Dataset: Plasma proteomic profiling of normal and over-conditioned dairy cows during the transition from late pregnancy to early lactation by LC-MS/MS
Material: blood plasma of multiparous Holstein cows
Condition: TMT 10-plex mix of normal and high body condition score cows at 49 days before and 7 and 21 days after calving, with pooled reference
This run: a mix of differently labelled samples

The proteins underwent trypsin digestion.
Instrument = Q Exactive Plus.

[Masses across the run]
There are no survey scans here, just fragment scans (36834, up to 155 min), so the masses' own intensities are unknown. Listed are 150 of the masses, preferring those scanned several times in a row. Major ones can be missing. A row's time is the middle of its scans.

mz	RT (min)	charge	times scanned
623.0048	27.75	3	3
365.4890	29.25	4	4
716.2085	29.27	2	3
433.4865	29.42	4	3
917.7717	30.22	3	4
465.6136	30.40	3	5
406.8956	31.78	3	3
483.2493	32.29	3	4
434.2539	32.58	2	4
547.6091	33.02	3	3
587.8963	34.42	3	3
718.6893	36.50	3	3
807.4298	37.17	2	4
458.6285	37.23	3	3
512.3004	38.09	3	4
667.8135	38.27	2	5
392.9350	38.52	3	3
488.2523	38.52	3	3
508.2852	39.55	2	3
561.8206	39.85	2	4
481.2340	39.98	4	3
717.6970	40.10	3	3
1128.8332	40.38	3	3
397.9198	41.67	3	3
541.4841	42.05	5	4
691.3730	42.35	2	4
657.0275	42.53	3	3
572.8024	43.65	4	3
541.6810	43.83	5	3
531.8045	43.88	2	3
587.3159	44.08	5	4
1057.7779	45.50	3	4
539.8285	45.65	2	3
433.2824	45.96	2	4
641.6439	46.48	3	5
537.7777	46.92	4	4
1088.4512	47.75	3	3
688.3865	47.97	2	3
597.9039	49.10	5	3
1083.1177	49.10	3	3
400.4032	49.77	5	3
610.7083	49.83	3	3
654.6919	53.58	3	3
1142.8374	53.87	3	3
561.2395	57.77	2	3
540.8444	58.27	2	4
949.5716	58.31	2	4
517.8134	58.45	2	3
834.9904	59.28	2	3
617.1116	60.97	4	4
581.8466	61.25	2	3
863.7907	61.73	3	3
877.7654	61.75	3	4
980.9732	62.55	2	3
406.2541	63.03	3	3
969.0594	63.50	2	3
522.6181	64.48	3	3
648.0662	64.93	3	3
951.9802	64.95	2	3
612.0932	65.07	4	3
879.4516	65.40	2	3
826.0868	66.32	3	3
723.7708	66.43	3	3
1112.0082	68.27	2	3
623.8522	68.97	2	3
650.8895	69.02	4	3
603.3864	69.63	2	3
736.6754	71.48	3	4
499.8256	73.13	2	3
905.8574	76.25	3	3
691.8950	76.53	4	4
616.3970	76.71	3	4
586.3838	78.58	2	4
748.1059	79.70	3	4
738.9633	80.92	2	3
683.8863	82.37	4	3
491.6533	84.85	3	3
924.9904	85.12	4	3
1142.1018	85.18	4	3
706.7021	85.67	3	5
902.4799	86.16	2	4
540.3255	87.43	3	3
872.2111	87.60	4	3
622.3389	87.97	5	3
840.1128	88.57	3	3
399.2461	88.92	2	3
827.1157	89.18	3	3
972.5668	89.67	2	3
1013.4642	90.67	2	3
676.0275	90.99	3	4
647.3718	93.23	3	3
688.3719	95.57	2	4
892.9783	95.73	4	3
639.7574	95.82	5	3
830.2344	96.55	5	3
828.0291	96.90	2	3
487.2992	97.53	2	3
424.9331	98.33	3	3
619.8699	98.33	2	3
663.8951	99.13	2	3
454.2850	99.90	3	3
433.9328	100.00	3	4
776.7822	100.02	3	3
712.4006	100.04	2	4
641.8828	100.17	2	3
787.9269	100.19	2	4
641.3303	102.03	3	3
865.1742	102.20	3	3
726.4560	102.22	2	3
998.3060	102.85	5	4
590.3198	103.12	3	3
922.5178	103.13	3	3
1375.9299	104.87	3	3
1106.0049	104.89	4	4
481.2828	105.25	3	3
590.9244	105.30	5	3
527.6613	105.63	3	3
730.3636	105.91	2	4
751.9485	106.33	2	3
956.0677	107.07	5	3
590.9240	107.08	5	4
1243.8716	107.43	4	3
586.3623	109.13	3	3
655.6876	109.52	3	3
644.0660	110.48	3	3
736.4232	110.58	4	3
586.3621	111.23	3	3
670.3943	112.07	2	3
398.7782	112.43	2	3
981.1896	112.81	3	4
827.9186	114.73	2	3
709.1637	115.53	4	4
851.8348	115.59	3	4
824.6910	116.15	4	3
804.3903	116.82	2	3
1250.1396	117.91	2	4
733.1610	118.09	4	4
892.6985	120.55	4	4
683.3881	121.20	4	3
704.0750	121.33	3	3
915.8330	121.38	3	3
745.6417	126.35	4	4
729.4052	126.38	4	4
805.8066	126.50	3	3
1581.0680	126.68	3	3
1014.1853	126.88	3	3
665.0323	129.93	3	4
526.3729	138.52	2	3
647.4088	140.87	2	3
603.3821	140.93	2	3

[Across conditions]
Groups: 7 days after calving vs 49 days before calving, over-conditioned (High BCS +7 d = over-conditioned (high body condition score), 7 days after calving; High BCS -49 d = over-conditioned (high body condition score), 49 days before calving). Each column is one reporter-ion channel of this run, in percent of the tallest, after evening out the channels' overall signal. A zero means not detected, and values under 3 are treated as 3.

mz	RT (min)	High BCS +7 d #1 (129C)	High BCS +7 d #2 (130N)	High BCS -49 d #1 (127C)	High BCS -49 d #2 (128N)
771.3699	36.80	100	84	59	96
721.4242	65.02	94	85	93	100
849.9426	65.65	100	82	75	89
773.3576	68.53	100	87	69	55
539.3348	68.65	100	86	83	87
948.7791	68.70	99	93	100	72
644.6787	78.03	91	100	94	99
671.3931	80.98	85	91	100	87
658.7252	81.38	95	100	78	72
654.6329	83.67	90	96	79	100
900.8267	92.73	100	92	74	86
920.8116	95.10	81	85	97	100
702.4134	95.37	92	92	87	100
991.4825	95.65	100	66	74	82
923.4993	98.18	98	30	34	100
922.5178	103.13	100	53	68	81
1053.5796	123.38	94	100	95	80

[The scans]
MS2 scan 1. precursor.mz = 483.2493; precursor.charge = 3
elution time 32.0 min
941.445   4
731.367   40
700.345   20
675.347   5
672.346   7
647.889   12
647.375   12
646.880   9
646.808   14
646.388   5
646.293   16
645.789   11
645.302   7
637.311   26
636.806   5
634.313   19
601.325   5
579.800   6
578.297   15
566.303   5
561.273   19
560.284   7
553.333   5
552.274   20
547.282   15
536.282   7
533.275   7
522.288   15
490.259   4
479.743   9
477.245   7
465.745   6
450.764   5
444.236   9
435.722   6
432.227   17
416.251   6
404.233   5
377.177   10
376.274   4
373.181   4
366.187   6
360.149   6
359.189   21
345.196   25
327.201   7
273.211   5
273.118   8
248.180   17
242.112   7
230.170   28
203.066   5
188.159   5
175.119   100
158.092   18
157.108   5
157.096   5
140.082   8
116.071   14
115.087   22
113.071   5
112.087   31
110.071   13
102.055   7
Peak labels:
y1 +R	175.12
y3 +SD	377.18
y4 +I	490.26
y5 +G	547.28
y6 +S	634.31
y7 +P	731.37
y7++	366.19
y8++ +R	444.24
y10++ +SE	552.27
b1 +(+229.16)-D	345.20
b2 +S	432.23
b3 +E	561.27
b4++ +R	359.19
b7++ +PSG	479.74
b8++ +I	536.28
b9++ +S	579.80
b10++ +D	637.31
y1-H2O	157.11
y1-NH3	158.09
y2-NH3	273.12
y3-NH3	360.15
y8-NH3++	435.72
b4-NH3	700.35
b7-NH3	941.45
a2	404.23
a3	533.28
precursor-H2O+++	477.25
internal SD	203.07
internal PSG	242.11
internal SER	373.18
immonium E	102.06
immonium R-NH3	112.09
intact tag	230.17
Suggested sequence: (+229.16)-DSERPSGISDR
Assignment confidence: very high

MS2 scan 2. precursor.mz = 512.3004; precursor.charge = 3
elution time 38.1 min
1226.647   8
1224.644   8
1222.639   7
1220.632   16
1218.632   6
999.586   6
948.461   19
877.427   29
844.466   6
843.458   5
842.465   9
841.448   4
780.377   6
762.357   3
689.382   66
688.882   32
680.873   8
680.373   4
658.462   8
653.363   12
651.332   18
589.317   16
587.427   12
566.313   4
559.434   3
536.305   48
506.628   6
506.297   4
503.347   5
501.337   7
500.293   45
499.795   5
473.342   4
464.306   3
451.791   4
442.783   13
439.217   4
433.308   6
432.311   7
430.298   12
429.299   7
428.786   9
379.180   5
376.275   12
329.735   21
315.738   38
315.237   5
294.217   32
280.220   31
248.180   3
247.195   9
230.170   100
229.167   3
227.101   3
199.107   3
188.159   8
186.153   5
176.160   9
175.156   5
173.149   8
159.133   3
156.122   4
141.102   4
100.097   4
Peak labels:
y1 +K(+229.16)	376.28
y2 +C(+57.02)	536.31
y3 +D	651.33
y4 +E	780.38
y5 +P	877.43
y5++	439.22
y6 +A	948.46
b1 +(+229.16)-K(+229.16)	587.43
b1++	294.22
b2 +A	658.46
b2++	329.74
b4++ +PE	442.78
b5 +D	999.59
b5++	500.29
y4-H2O	762.36
a1	559.43
precursor-H2O+++	506.30
precursor-NH3+++	506.63
intact tag	230.17
Suggested sequence: (+229.16)-K(+229.16)APEDC(+57.02)K(+229.16)
Assignment confidence: very high

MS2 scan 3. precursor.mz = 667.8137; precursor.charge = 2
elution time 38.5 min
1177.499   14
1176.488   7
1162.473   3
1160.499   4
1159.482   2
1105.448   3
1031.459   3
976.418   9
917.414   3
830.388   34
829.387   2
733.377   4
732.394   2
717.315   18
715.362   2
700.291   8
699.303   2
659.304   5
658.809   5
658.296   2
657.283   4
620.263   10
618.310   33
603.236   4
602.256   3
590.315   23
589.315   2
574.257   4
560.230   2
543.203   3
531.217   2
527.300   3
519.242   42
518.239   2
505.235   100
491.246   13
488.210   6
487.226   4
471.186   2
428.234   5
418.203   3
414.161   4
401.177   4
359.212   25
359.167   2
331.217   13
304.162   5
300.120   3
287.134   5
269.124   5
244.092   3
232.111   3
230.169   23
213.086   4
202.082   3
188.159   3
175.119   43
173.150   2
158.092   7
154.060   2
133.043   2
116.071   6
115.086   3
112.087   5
Peak labels:
y1 +R	175.12
y2 +E	304.16
y3 +N	418.20
y4 +S	505.24
y5 +N(+0.98)	620.26
y6 +P	717.32
y8 +C(+57.02)V	976.42
b1 +(+229.16)-E	359.21
b2 +C(+57.02)	519.24
b3 +V	618.31
b4 +P	715.36
b5 +N(+0.98)	830.39
b6 +S	917.41
b7 +N	1031.46
b8 +E	1160.50
y1-NH3	158.09
y2-NH3	287.13
y3-NH3	401.18
y4-H2O	487.23
y4-NH3	488.21
y5-H2O	602.26
y5-NH3	603.24
y6-H2O	699.30
y6-NH3	700.29
a1	331.22
a2	491.25
a3	590.32
precursor-H2O++	658.81
precursor-NH3++	659.30
internal SN	202.08
internal PN(+0.98)	213.09
internal NE	244.09
internal PN(+0.98)S	300.12
internal PN(+0.98)SN	414.16
internal PN(+0.98)SNE	543.20
immonium R-NH3	112.09
immonium C(cam)	133.04
intact tag	230.17
Suggested sequence: (+229.16)-EC(+57.02)VPN(+0.98)SNER
Assignment confidence: very high

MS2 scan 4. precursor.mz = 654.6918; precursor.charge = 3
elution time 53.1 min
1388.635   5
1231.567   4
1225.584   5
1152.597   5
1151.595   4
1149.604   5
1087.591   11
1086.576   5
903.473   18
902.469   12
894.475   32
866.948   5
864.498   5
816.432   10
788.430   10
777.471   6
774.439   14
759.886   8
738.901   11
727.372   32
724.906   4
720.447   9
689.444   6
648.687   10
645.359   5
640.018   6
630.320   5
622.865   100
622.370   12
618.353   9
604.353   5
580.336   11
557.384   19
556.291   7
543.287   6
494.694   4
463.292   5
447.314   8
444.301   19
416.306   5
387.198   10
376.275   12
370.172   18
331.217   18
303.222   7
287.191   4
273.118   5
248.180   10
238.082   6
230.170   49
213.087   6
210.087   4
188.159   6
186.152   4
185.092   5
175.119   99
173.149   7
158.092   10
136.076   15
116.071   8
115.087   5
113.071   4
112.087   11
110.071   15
Peak labels:
y1 +R	175.12
y3 +PD	387.20
y5 +GV	543.29
y6 +S	630.32
y7 +P	727.37
y14++	759.89
y15++ +I	816.43
b1 +(+229.16)-T	331.22
b2 +I	444.30
b3 +I	557.38
b4 +Y	720.45
b5 +G	777.47
b6 +S	864.50
b9++ +TNR	618.35
b12++ +PSG	738.90
b13++ +V	788.43
b15++ +PD	894.48
y1-NH3	158.09
y2-NH3	273.12
y3-NH3	370.17
y12-NH3	1225.58
a1	303.22
a2	416.31
precursor-H2O+++	648.69
internal PS	185.09
internal PD	213.09
immonium R-NH3	112.09
immonium Y	136.08
intact tag	230.17
Suggested sequence: (+229.16)-TIIYGSTNRPSGVPDR
Assignment confidence: moderate

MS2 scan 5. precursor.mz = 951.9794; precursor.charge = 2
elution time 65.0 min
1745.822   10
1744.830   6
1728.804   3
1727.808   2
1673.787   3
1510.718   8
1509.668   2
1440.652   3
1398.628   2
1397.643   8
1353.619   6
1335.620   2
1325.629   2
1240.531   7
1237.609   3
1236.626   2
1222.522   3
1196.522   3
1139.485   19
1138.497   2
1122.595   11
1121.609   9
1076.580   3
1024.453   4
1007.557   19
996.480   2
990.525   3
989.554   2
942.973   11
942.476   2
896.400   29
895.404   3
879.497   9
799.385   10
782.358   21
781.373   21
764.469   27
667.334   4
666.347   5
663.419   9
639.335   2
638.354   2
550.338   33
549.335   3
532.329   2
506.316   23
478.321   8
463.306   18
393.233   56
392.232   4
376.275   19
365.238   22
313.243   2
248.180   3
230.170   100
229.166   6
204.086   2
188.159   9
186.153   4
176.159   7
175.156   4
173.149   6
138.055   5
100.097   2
Peak labels:
y1 +K(+229.16)	376.28
y2 +S	463.31
y3 +S	550.34
y4 +I	663.42
y5 +T	764.47
y6 +D	879.50
y7 +Q	1007.56
y9 +DN(+0.98)	1237.61
y10 +C(+57.02)	1397.64
y11 +I	1510.72
b1 +(+229.16)-Y	393.23
b2 +I	506.32
b3 +C(+57.02)	666.35
b4 +D	781.37
b5 +N(+0.98)	896.40
b6 +Q	1024.45
b7 +D	1139.49
b8 +T	1240.53
b9 +I	1353.62
b10 +S	1440.65
y3-H2O	532.33
y7-NH3	990.53
b8-H2O	1222.52
b11-H2O	1509.67
a1	365.24
a2	478.32
a3	638.35
a9	1325.63
precursor-H2O++	942.97
intact tag	230.17
Suggested sequence: (+229.16)-YIC(+57.02)DN(+0.98)QDTISSK(+229.16)
Assignment confidence: very high

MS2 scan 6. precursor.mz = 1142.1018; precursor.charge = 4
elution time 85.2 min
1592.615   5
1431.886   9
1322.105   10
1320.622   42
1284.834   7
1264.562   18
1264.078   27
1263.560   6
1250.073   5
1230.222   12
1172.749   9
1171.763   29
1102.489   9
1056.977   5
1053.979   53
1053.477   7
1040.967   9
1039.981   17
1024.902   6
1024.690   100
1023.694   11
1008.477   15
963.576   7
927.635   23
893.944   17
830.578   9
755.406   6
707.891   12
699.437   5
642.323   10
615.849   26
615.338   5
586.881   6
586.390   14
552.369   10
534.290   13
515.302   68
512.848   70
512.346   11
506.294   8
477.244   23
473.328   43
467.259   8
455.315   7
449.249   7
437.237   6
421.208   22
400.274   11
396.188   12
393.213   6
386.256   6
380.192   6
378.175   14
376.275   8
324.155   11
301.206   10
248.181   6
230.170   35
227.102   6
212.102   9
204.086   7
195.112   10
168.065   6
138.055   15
Peak labels:
y1 +K(+229.16)	376.28
y2 +P	473.33
y3 +K(+229.16)	830.58
y4 +P	927.64
y5 +P	1024.69
y5++	512.85
y6 +F	1171.76
y6++	586.39
y7 +I	1284.83
y14++	963.58
y19++	1230.22
b1 +(+229.16)-A	301.21
b2 +V	400.27
b3 +D	515.30
b7++	615.85
b9++ +PS	707.89
b12++ +PC(+57.02)D	893.94
b14++ +C(+57.02)C(+57.02)	1053.98
b15++ +P	1102.49
b18++ +PPE	1264.08
b19++ +L	1320.62
y2-H2O	455.32
internal PP	195.11
internal PGG	212.10
internal PE	227.10
internal PPE	324.16
internal PGGPS	396.19
internal PPPE	421.21
internal PPEL	437.24
internal PPPEL	534.29
internal PPK(+229.16)	552.37
internal FPPK(+229.16)	699.44
intact tag	230.17
Suggested sequence: (+229.16)-AVDPTC(+57.02)K(+229.16)PSPC(+57.02)DC(+57.02)C(+57.02)PPPELPGGPSVFIFPPK(+229.16)PK(+229.16)
Assignment confidence: very high

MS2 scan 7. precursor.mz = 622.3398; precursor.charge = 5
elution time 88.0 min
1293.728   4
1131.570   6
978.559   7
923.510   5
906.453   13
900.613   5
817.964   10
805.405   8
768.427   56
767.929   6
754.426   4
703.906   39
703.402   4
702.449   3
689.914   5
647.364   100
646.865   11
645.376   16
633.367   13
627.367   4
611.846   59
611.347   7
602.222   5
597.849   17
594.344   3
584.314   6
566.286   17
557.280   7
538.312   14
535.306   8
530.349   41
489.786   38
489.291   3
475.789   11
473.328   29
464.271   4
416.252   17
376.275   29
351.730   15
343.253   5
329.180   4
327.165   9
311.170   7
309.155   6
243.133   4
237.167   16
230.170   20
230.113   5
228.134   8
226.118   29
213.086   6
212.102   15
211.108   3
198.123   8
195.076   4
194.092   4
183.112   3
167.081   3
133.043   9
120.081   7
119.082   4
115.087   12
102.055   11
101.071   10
Peak labels:
y1 +K(+229.16)	376.28
y2 +P	473.33
y2++	237.17
y3 +G	530.35
y4 +D	645.38
y5 +C(+57.02)	805.41
y6 +T	906.45
y8 +PQ	1131.57
y8++	566.29
b2 +(+229.16)-K(+229.16)D	702.45
b2++	351.73
b3++ +E	416.25
b4 +F	978.56
b4++	489.79
b5++ +P	538.31
b6++ +F	611.85
b7 +A	1293.73
b7++	647.36
b8++ +L	703.91
b9++ +E	768.43
b10++ +V	817.96
y4-H2O	627.37
y8-H2O++	557.28
b12-H2O++	923.51
internal PQ-CO	198.12
internal QT-H2O	212.10
internal PQ	226.12
internal VQ	228.13
internal QT	230.11
internal LE	243.13
internal PQT-H2O	309.16
internal VQT-H2O	311.17
internal PQT	327.17
internal VQT	329.18
internal PQTC(+57.02)D	602.22
immonium Q	101.07
immonium E	102.06
immonium F	120.08
immonium C(cam)	133.04
intact tag	230.17
Suggested sequence: (+229.16)-K(+229.16)DEFPFALEVQTLPQTC(+57.02)DGPK(+229.16)
Assignment confidence: very high

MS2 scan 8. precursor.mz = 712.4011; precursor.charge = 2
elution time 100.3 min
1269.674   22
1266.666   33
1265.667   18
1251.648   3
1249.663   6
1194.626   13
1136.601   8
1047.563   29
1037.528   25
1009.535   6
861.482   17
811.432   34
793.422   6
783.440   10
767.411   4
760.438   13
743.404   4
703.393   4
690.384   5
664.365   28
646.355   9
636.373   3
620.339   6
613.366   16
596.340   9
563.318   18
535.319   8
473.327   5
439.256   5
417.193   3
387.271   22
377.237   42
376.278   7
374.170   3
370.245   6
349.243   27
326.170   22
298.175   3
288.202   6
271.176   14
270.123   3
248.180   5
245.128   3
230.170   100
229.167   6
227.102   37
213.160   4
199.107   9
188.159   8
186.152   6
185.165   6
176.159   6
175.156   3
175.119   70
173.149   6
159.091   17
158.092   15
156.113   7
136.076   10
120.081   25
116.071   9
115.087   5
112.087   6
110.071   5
Peak labels:
y1 +R	175.12
y2 +L	288.20
y3 +V	387.27
y5 +PE	613.37
y6 +F	760.44
y7 +T	861.48
y8 +W	1047.56
b1 +(+229.16)-F	377.24
b2 +W	563.32
b3 +T	664.37
b4 +F	811.43
b6 +PE	1037.53
b7 +V	1136.60
y1-NH3	158.09
y2-NH3	271.18
y3-NH3	370.25
y5-NH3	596.34
y6-NH3	743.40
b3-H2O	646.36
b4-H2O	793.42
a1	349.24
a2	535.32
a3	636.37
a4	783.44
a6	1009.54
precursor-H2O++	703.39
internal VL-CO	185.17
internal PE-CO	199.11
internal VL	213.16
internal PE	227.10
internal FP	245.13
internal PEV	326.17
internal FPE	374.17
internal PEVL	439.26
immonium R-NH3	112.09
immonium F	120.08
immonium W	159.09
intact tag	230.17
Suggested sequence: (+229.16)-FWTFPEVLR
Assignment confidence: very high

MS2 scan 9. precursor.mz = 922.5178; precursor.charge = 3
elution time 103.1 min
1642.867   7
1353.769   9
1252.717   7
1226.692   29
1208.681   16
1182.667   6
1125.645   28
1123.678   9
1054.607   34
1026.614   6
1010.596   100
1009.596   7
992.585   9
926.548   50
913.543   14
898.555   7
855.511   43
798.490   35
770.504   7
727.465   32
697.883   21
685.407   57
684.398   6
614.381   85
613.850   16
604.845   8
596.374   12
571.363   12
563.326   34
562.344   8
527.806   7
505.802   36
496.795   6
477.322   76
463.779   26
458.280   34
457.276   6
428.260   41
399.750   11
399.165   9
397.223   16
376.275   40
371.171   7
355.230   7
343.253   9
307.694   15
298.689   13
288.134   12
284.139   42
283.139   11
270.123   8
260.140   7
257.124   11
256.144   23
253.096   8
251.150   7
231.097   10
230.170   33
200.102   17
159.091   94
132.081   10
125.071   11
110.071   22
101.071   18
Peak labels:
y1 +K(+229.16)	376.28
y2 +T	477.32
y3 +H	614.38
y3++	307.69
y4 +L	727.47
y5 +W	913.54
y5++	457.28
y6 +P	1010.60
y6++	505.80
y7 +L	1123.68
y7++	562.34
y8 +E	1252.72
y9 +T	1353.77
b1 +(+229.16)-L	343.25
b2 +D	458.28
b3 +L	571.36
b4 +N	685.41
b5 +L	798.49
b6 +G	855.51
b7 +A	926.55
b8 +Q	1054.61
b9 +A	1125.65
b10 +T	1226.69
b13 +WTE	1642.87
y3-H2O	596.37
y3-H2O++	298.69
y4-H2O++	355.23
y6-H2O	992.59
y6-H2O++	496.80
b10-H2O	1208.68
a7	898.56
a8	1026.61
internal AQ	200.10
internal TE	231.10
internal LH	251.15
internal PW-CO	256.14
internal GAQ	257.12
internal TW-CO	260.14
internal TW-H2O	270.12
internal PW	284.14
internal TW	288.13
internal LPW	397.22
immonium Q	101.07
immonium H	110.07
immonium W	159.09
intact tag	230.17
Suggested sequence: (+229.16)-LDLNLGAQATWTELPWLHTK(+229.16)
Assignment confidence: very high

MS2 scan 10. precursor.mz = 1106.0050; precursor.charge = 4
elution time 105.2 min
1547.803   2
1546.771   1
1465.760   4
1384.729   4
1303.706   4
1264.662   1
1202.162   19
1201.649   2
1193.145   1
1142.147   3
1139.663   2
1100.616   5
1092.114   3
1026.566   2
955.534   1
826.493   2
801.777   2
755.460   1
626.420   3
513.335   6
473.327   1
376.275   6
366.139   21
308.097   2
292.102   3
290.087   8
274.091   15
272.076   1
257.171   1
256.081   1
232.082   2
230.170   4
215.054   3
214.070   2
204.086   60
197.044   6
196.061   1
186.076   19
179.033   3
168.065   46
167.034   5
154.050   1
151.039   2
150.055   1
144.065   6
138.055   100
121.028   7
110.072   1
Peak labels:
y1 +K(+229.16)	376.28
y2 +H	513.34
y2++	257.17
y3 +I	626.42
y4 +E	755.46
y5 +A	826.49
y6 +E	955.53
y7 +A	1026.57
y8 +L	1139.66
ox HexNAc fragment	138.06
ox HexNAc fragment	144.07
ox HexNAc-2H2O	168.07
ox HexNAc-H2O	186.08
ox HexNAc	204.09
ox NeuAc-H2O	274.09
ox NeuGc-H2O	290.09
ox NeuAc	292.10
ox NeuGc	308.10
ox HexHexNAc	366.14
Y1+++	801.78
Y0++	1100.62
Y1++	1202.16
Y2++	1303.71
Y3++	1384.73
Y4++	1465.76
Y5++	1546.77
immonium H	110.07
intact tag	230.17
Suggested sequence: (+229.16)-GLGFN(+2220.77)LTELAEAEIHK(+229.16)
Assignment confidence: high

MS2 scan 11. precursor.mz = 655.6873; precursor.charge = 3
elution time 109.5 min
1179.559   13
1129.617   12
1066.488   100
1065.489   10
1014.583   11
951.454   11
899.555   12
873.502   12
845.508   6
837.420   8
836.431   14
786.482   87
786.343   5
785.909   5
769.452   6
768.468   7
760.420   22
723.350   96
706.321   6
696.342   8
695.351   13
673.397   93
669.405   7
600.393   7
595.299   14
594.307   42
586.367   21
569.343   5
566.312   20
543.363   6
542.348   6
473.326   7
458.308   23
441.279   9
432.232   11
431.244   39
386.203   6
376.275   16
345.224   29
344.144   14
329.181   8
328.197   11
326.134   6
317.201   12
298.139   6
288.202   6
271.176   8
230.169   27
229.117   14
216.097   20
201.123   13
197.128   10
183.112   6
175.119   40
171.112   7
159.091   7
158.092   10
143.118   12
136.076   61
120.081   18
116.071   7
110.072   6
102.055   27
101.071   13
Peak labels:
y1 +R	175.12
y2 +I	288.20
y3 +G	345.22
y4 +L	458.31
y5 +Q	586.37
y6 +S	673.40
y7 +L	786.48
y8 +I	899.56
y9 +D	1014.58
y10 +N(+0.98)	1129.62
b1 +(+229.16)-S	317.20
b2 +N	431.24
b3 +Y	594.31
b4 +E	723.35
b5 +L	836.43
b6 +N(+0.98)	951.45
b7 +D	1066.49
b8 +I	1179.56
y1-NH3	158.09
y2-NH3	271.18
y3-NH3	328.20
y4-NH3	441.28
y5-NH3	569.34
y7-H2O	768.47
y7-NH3	769.45
b4-NH3	706.32
a3	566.31
a4	695.35
internal LG-CO	143.12
internal LG	171.11
internal LS-H2O	183.11
internal LS	201.12
internal SQ	216.10
internal LN(+0.98)	229.12
internal LSQ	329.18
internal LN(+0.98)D	344.14
internal SQLG	386.20
immonium Q	101.07
immonium E	102.06
immonium Y	136.08
intact tag	230.17
Suggested sequence: (+229.16)-SNYELN(+0.98)DILSQLGIR
Assignment confidence: very high

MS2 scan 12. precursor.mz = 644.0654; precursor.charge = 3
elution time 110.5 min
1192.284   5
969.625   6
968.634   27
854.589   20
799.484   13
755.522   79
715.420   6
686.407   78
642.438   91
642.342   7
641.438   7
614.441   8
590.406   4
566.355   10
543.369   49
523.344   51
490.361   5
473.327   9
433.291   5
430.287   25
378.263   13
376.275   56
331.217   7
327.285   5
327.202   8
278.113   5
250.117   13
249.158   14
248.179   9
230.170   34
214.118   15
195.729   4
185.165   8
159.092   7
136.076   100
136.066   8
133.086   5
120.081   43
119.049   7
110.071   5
Peak labels:
y1 +K(+229.16)	376.28
y2 +F	523.34
y3 +Y	686.41
y4 +I	799.48
b1 +(+229.16)-T	331.22
b2 +V	430.29
b3 +L	543.37
b4 +V	642.44
b5 +L	755.52
b6 +V	854.59
b7 +N	968.63
a4	614.44
internal VN	214.12
internal NY-CO	250.12
internal NY	278.11
internal LVN	327.20
immonium F	120.08
immonium Y	136.08
intact tag	230.17
Suggested sequence: (+229.16)-TVLVLVNYIYFK(+229.16)
Assignment confidence: very high

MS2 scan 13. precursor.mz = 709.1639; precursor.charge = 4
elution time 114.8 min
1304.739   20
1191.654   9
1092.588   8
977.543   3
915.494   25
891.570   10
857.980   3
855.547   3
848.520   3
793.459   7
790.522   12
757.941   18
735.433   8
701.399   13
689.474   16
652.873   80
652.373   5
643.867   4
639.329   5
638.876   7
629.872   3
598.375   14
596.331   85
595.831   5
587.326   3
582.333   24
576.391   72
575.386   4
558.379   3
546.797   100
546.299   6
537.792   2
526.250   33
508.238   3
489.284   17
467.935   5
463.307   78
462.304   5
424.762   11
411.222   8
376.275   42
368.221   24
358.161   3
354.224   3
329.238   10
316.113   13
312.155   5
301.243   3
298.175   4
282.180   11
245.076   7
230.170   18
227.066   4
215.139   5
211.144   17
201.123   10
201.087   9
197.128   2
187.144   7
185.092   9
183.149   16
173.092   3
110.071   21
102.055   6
Peak labels:
y1 +K(+229.16)	376.28
y2 +S	463.31
y3 +L	576.39
y4 +I	689.47
y5 +T	790.52
y6 +T	891.57
b1 +(+229.16)-V	329.24
b4 +PTA	598.38
b5 +H	735.43
b5++	368.22
b6 +L	848.52
b6++	424.76
b7++ +E	489.28
b8 +D	1092.59
b8++	546.80
b9 +V	1191.65
b9++	596.33
b10 +L	1304.74
b10++	652.87
b11++ +P	701.40
b12++ +L	757.94
b13++ +A	793.46
b14++ +E	857.98
b15++ +D	915.49
y3-H2O	558.38
b8-H2O++	537.79
b9-H2O++	587.33
b10-H2O++	643.87
a1	301.24
internal TA	173.09
internal LP-CO	183.15
internal IT-CO	187.14
internal IT-H2O	197.13
internal AE	201.09
internal LS	201.12
internal LP	211.14
internal IT	215.14
internal ED-H2O	227.07
internal ED	245.08
internal PLA	282.18
internal AED	316.11
internal LED	358.16
internal PLAE	411.22
internal PLAED	526.25
internal PLAEDI	639.33
immonium E	102.06
immonium H	110.07
intact tag	230.17
Suggested sequence: (+229.16)-VPTAHLEDVLPLAEDITTILSK(+229.16)
Assignment confidence: very high

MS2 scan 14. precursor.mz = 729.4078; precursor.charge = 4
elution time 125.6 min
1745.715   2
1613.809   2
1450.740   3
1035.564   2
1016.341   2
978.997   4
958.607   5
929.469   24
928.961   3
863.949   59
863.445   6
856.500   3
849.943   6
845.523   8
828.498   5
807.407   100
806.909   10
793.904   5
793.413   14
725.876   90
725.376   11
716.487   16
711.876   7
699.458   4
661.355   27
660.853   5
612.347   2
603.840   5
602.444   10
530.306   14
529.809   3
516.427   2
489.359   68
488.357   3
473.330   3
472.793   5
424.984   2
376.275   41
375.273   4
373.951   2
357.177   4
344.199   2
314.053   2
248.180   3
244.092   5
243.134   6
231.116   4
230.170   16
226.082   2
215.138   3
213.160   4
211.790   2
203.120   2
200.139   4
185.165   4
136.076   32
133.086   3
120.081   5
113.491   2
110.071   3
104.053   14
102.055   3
Peak labels:
y1 +K(+229.16)	376.28
y2 +I	489.36
y3 +I	602.44
y4 +N	716.49
y5 +E	845.52
y6 +I	958.61
b4++	472.79
b5++ +D	530.31
b6++ +F	603.84
b7++ +D	661.36
b8 +E	1450.74
b8++	725.88
b9 +Y	1613.81
b9++	807.41
b10++ +I	863.95
b11++ +M	929.47
b12++ +V	979.00
y4-NH3	699.46
y5-NH3	828.50
internal VI-CO	185.17
internal MV-CO	203.12
internal VI	213.16
internal LE-CO	215.14
internal EN-H2O	226.08
internal MV	231.12
internal LE	243.13
internal EN	244.09
internal IMV	344.20
internal IEN	357.18
immonium E	102.06
immonium M	104.05
immonium F	120.08
immonium Y	136.08
intact tag	230.17
Suggested sequence: (+229.16)-K(+229.16)LEDDFDEYIMVIENIIK(+229.16)
Assignment confidence: very high

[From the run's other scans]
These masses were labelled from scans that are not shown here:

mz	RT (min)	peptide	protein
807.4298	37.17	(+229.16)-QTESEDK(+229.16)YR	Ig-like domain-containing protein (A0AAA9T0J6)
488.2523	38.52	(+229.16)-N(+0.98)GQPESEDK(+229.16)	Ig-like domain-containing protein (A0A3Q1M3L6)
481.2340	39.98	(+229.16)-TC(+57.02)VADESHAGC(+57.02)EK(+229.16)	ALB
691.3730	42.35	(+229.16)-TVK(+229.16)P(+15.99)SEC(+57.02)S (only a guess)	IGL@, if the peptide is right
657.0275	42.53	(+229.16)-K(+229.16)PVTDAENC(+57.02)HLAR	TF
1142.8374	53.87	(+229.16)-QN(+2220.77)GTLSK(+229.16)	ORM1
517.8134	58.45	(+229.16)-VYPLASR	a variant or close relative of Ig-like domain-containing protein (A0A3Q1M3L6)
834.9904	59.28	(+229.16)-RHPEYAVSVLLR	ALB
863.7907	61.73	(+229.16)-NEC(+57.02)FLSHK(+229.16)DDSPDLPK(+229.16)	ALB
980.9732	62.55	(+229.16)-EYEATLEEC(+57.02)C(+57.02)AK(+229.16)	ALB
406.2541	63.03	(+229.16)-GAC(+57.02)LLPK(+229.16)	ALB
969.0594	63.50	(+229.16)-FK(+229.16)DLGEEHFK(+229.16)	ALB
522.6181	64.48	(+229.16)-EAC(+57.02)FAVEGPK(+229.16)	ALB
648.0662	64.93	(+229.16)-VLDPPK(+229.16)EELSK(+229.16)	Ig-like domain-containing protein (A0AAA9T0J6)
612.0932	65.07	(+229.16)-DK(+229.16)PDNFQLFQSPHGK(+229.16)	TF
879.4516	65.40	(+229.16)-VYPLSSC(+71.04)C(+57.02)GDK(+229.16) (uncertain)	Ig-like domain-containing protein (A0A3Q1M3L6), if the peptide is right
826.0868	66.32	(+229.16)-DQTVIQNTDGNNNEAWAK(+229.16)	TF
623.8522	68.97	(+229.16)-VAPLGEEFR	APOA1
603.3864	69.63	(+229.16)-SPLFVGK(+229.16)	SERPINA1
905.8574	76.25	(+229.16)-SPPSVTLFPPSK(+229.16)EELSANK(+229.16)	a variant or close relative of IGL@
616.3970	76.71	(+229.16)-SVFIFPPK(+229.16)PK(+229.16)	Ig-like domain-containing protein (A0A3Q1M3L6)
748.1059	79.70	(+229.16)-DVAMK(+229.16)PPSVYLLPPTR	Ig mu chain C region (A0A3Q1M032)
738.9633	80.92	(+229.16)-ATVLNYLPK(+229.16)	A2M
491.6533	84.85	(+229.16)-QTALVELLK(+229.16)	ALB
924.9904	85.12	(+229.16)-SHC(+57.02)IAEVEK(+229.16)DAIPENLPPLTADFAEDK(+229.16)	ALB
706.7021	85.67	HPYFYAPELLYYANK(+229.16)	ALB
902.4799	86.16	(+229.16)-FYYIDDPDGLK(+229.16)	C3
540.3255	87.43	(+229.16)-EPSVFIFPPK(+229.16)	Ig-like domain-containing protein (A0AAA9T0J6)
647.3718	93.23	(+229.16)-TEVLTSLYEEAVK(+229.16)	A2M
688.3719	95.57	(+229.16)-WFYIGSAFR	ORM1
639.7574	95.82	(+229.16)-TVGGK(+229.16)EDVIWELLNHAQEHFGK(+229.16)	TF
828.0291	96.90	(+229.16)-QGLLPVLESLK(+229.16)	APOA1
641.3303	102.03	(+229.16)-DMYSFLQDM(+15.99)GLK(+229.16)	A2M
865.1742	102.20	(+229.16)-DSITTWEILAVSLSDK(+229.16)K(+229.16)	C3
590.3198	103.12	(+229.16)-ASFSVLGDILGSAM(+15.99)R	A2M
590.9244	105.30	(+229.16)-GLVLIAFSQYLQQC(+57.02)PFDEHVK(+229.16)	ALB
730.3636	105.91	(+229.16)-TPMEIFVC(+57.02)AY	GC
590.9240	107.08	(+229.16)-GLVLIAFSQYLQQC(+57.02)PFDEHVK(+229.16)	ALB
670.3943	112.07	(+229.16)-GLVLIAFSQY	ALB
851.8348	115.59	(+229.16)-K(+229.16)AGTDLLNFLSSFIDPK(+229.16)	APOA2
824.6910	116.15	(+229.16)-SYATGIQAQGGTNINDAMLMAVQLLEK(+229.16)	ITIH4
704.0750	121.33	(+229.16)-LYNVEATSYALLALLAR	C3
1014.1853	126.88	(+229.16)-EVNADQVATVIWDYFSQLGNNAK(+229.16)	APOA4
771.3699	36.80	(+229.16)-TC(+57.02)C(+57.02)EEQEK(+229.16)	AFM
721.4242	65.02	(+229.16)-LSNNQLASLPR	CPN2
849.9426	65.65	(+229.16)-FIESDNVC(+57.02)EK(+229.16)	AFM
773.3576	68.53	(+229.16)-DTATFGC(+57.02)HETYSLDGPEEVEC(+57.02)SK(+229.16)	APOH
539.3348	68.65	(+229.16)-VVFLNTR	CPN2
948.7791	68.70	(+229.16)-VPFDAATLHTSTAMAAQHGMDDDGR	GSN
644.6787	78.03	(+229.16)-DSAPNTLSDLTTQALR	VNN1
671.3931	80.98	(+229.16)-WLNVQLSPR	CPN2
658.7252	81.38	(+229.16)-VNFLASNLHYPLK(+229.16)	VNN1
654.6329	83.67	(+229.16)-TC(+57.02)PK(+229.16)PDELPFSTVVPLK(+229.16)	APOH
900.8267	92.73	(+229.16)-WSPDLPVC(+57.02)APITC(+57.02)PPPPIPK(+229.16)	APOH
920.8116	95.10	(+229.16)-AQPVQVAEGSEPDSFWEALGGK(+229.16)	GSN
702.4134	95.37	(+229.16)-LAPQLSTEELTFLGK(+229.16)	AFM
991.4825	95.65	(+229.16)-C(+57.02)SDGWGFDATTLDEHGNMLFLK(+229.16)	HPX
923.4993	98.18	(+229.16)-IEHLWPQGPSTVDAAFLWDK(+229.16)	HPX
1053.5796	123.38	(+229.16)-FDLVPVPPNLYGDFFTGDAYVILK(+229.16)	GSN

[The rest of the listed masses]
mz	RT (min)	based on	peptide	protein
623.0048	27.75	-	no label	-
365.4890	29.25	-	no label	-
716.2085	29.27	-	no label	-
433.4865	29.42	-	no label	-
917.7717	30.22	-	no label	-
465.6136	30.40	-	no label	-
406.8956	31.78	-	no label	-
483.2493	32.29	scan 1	(+229.16)-DSERPSGISDR	Ig-like domain-containing protein (A0AAA9SGJ8)
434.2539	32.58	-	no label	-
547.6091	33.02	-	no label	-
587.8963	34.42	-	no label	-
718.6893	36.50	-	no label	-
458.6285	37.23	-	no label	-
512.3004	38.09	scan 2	(+229.16)-K(+229.16)APEDC(+57.02)K(+229.16)	SERPINF2
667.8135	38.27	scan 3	(+229.16)-EC(+57.02)VPN(+0.98)SNER	TF
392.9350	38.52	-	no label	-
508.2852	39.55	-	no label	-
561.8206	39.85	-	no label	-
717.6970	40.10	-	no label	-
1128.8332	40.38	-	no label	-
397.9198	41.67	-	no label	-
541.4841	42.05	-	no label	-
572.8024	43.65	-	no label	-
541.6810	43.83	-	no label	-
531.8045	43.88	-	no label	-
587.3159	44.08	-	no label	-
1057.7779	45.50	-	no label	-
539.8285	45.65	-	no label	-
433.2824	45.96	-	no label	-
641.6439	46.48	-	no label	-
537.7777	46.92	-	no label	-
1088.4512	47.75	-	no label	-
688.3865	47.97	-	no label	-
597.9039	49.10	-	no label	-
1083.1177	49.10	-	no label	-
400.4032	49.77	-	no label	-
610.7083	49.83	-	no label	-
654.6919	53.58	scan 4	(+229.16)-TIIYGSTNRPSGVPDR (uncertain)	-
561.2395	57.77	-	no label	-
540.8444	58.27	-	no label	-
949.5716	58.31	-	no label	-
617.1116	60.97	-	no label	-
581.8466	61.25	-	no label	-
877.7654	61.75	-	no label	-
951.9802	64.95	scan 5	(+229.16)-YIC(+57.02)DN(+0.98)QDTISSK(+229.16)	ALB
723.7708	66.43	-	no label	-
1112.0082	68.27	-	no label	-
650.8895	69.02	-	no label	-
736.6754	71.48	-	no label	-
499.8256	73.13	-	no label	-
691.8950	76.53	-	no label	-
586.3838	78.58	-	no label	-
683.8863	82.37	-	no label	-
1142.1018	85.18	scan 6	(+229.16)-AVDPTC(+57.02)K(+229.16)PSPC(+57.02)DC(+57.02)C(+57.02)PPPELPGGPSVFIFPPK(+229.16)PK(+229.16)	Ig-like domain-containing protein (A0A3Q1M3L6)
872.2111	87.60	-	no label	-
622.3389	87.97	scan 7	(+229.16)-K(+229.16)DEFPFALEVQTLPQTC(+57.02)DGPK(+229.16)	A2M
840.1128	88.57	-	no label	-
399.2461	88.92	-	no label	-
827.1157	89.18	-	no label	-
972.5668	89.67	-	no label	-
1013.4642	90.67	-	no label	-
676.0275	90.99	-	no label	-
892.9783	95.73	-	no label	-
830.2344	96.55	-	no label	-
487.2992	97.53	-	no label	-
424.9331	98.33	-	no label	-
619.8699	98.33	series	probably a PEG-type polymer or detergent, in a series with steps of C2H4O	-
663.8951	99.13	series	probably a PEG-type polymer or detergent, in a series with steps of C2H4O	-
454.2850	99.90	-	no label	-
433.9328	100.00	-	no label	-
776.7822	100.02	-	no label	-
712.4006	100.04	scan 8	(+229.16)-FWTFPEVLR	Ig mu chain C region (A0A3Q1M032)
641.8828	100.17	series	probably a PEG-type polymer or detergent, in a series with steps of C2H4O	-
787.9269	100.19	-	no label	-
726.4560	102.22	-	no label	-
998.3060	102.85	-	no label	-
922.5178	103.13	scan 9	(+229.16)-LDLNLGAQATWTELPWLHTK(+229.16)	HPX
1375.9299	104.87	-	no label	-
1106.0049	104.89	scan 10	(+229.16)-GLGFN(+2220.77)LTELAEAEIHK(+229.16)	SERPINA1
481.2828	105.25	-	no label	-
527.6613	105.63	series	probably a PEG-type polymer or detergent, in a series with steps of C2H4O	-
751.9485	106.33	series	probably a PEG-type polymer or detergent, in a series with steps of C2H4O	-
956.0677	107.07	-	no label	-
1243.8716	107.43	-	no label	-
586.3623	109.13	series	probably a PEG-type polymer or detergent, in a series with steps of C2H4O	-
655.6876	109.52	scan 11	(+229.16)-SNYELN(+0.98)DILSQLGIR	SERPINA3-1 (or a close relative)
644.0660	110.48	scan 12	(+229.16)-TVLVLVNYIYFK(+229.16)	SERPINA3-5
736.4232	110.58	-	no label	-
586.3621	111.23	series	probably a PEG-type polymer or detergent, in a series with steps of C2H4O	-
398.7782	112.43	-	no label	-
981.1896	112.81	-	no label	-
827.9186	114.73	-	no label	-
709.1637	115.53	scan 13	(+229.16)-VPTAHLEDVLPLAEDITTILSK(+229.16)	GC
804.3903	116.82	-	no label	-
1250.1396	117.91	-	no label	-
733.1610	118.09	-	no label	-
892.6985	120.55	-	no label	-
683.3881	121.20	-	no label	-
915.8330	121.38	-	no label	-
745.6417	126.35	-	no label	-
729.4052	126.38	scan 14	(+229.16)-K(+229.16)LEDDFDEYIMVIENIIK(+229.16)	C3
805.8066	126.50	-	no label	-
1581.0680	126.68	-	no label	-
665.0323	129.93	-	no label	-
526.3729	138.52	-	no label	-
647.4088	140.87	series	probably a PEG-type polymer or detergent, in a series with steps of C2H4O	-
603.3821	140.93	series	probably a PEG-type polymer or detergent, in a series with steps of C2H4O	-

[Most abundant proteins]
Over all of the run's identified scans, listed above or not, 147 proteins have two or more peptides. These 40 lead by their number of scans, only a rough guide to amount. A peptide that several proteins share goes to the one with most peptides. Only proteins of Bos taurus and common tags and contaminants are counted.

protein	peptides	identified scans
Albumin (ALB, P02769)	172	1923
Complement C3 (C3, Q2UVX4)	173	528
Alpha-2-macroglobulin (A2M, Q7SIH1)	143	494
Serotransferrin (TF, Q29443)	78	355
Immunoglobulin light chain, lambda gene cluster (IGL@, Q1RMN8)	102	317
Ig-like domain-containing protein (A0AAA9T0J6)	21	260
Ig-like domain-containing protein (A0A3Q1M3L6)	60	256
Serpin A3-1 (SERPINA3-1, Q9TTE1)	37	143
Apolipoprotein A-I (APOA1, P15497)	26	138
Complement C4 (C4, P01030)	85	130
Ig mu chain C region (A0A3Q1M032)	41	121
Hemopexin (HPX, Q3SZV7)	40	114
Alpha-1-antiproteinase (SERPINA1, P34955)	37	108
Inter-alpha-trypsin inhibitor heavy chain H4 (ITIH4, Q3T052)	46	107
Vitamin D-binding protein (GC, Q3MHN5)	39	98
ferroxidase (CP, A0A3Q1NJB1)	51	84
Complement C5 (C5, F1MY85)	56	74
Complement factor H (CFH, Q28085)	51	74
Alpha-1-acid glycoprotein (ORM1, Q3SZR3)	22	72
Complement factor B (CFB, P81187)	33	71
Alpha-2-HS-glycoprotein (AHSG, P12763)	16	71
Ig-like domain-containing protein (A5D7Q2)	46	63
Plasminogen (PLG, P06868)	40	62
Pregnancy zone protein (LOC506828, F1MJK3)	40	62
Serpin A3-7 (SERPINA3-7, A2I7N3)	17	60
Haptoglobin (HP, Q2TBU0)	31	57
Kininogen-1 (KNG1, P01044)	30	56
IGK protein (IGK, Q05B55)	24	52
Inter-alpha-trypsin inhibitor heavy chain H1 (ITIH1, Q0VCM5)	25	49
Inter-alpha-trypsin inhibitor heavy chain 2 (ITIH2, A0AAA9RW75)	29	46
Prothrombin (F2, P00735)	29	44
C4b-binding protein alpha chain (C4BPA, Q28065)	28	44
Serpin A3-4 (SERPINA3-4, A2I7N0) (or a close relative)	12	42
Apolipoprotein A-IV (APOA4, Q32PJ2)	24	40
Serpin family D member 1 (SERPIND1, F6R4P6)	20	37
Primary amine oxidase, liver isozyme (Q29437)	24	36
Fibronectin (FN1, P07589)	32	34
Complement factor I (CFI, A0A3Q1MIF4)	29	34
Protein HP-20 homolog (Q2KIT0)	14	34
Gelsolin (GSN, Q3SX14)	24	33

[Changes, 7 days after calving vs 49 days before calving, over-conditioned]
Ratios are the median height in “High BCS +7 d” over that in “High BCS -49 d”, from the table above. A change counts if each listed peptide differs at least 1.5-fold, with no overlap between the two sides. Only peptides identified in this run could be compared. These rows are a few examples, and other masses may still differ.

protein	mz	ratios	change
Beta-2-glycoprotein 1 (APOH, P17690)	900.8267, 654.6329, 773.3576	1.2, 1, 1.51	no clear change
Pantetheinase (VNN1, Q58CQ9)	644.6787, 658.7252	0.99, 1.3	no clear change
Afamin (AFM, G3MYZ3)	702.4134, 849.9426, 771.3699	0.98, 1.1, 1.2	no clear change
Gelsolin (GSN, Q3SX14)	920.8116, 948.7791, 1053.5796	0.84, 1.1, 1.1	no clear change
Hemopexin (HPX, Q3SZV7)	922.5178, 991.4825, 923.4993	1, 1.1, 0.96	no clear change
Carboxypeptidase N subunit 2 (CPN2, A6QP30)	721.4242, 539.3348, 671.3931	0.93, 1.1, 0.94	no clear change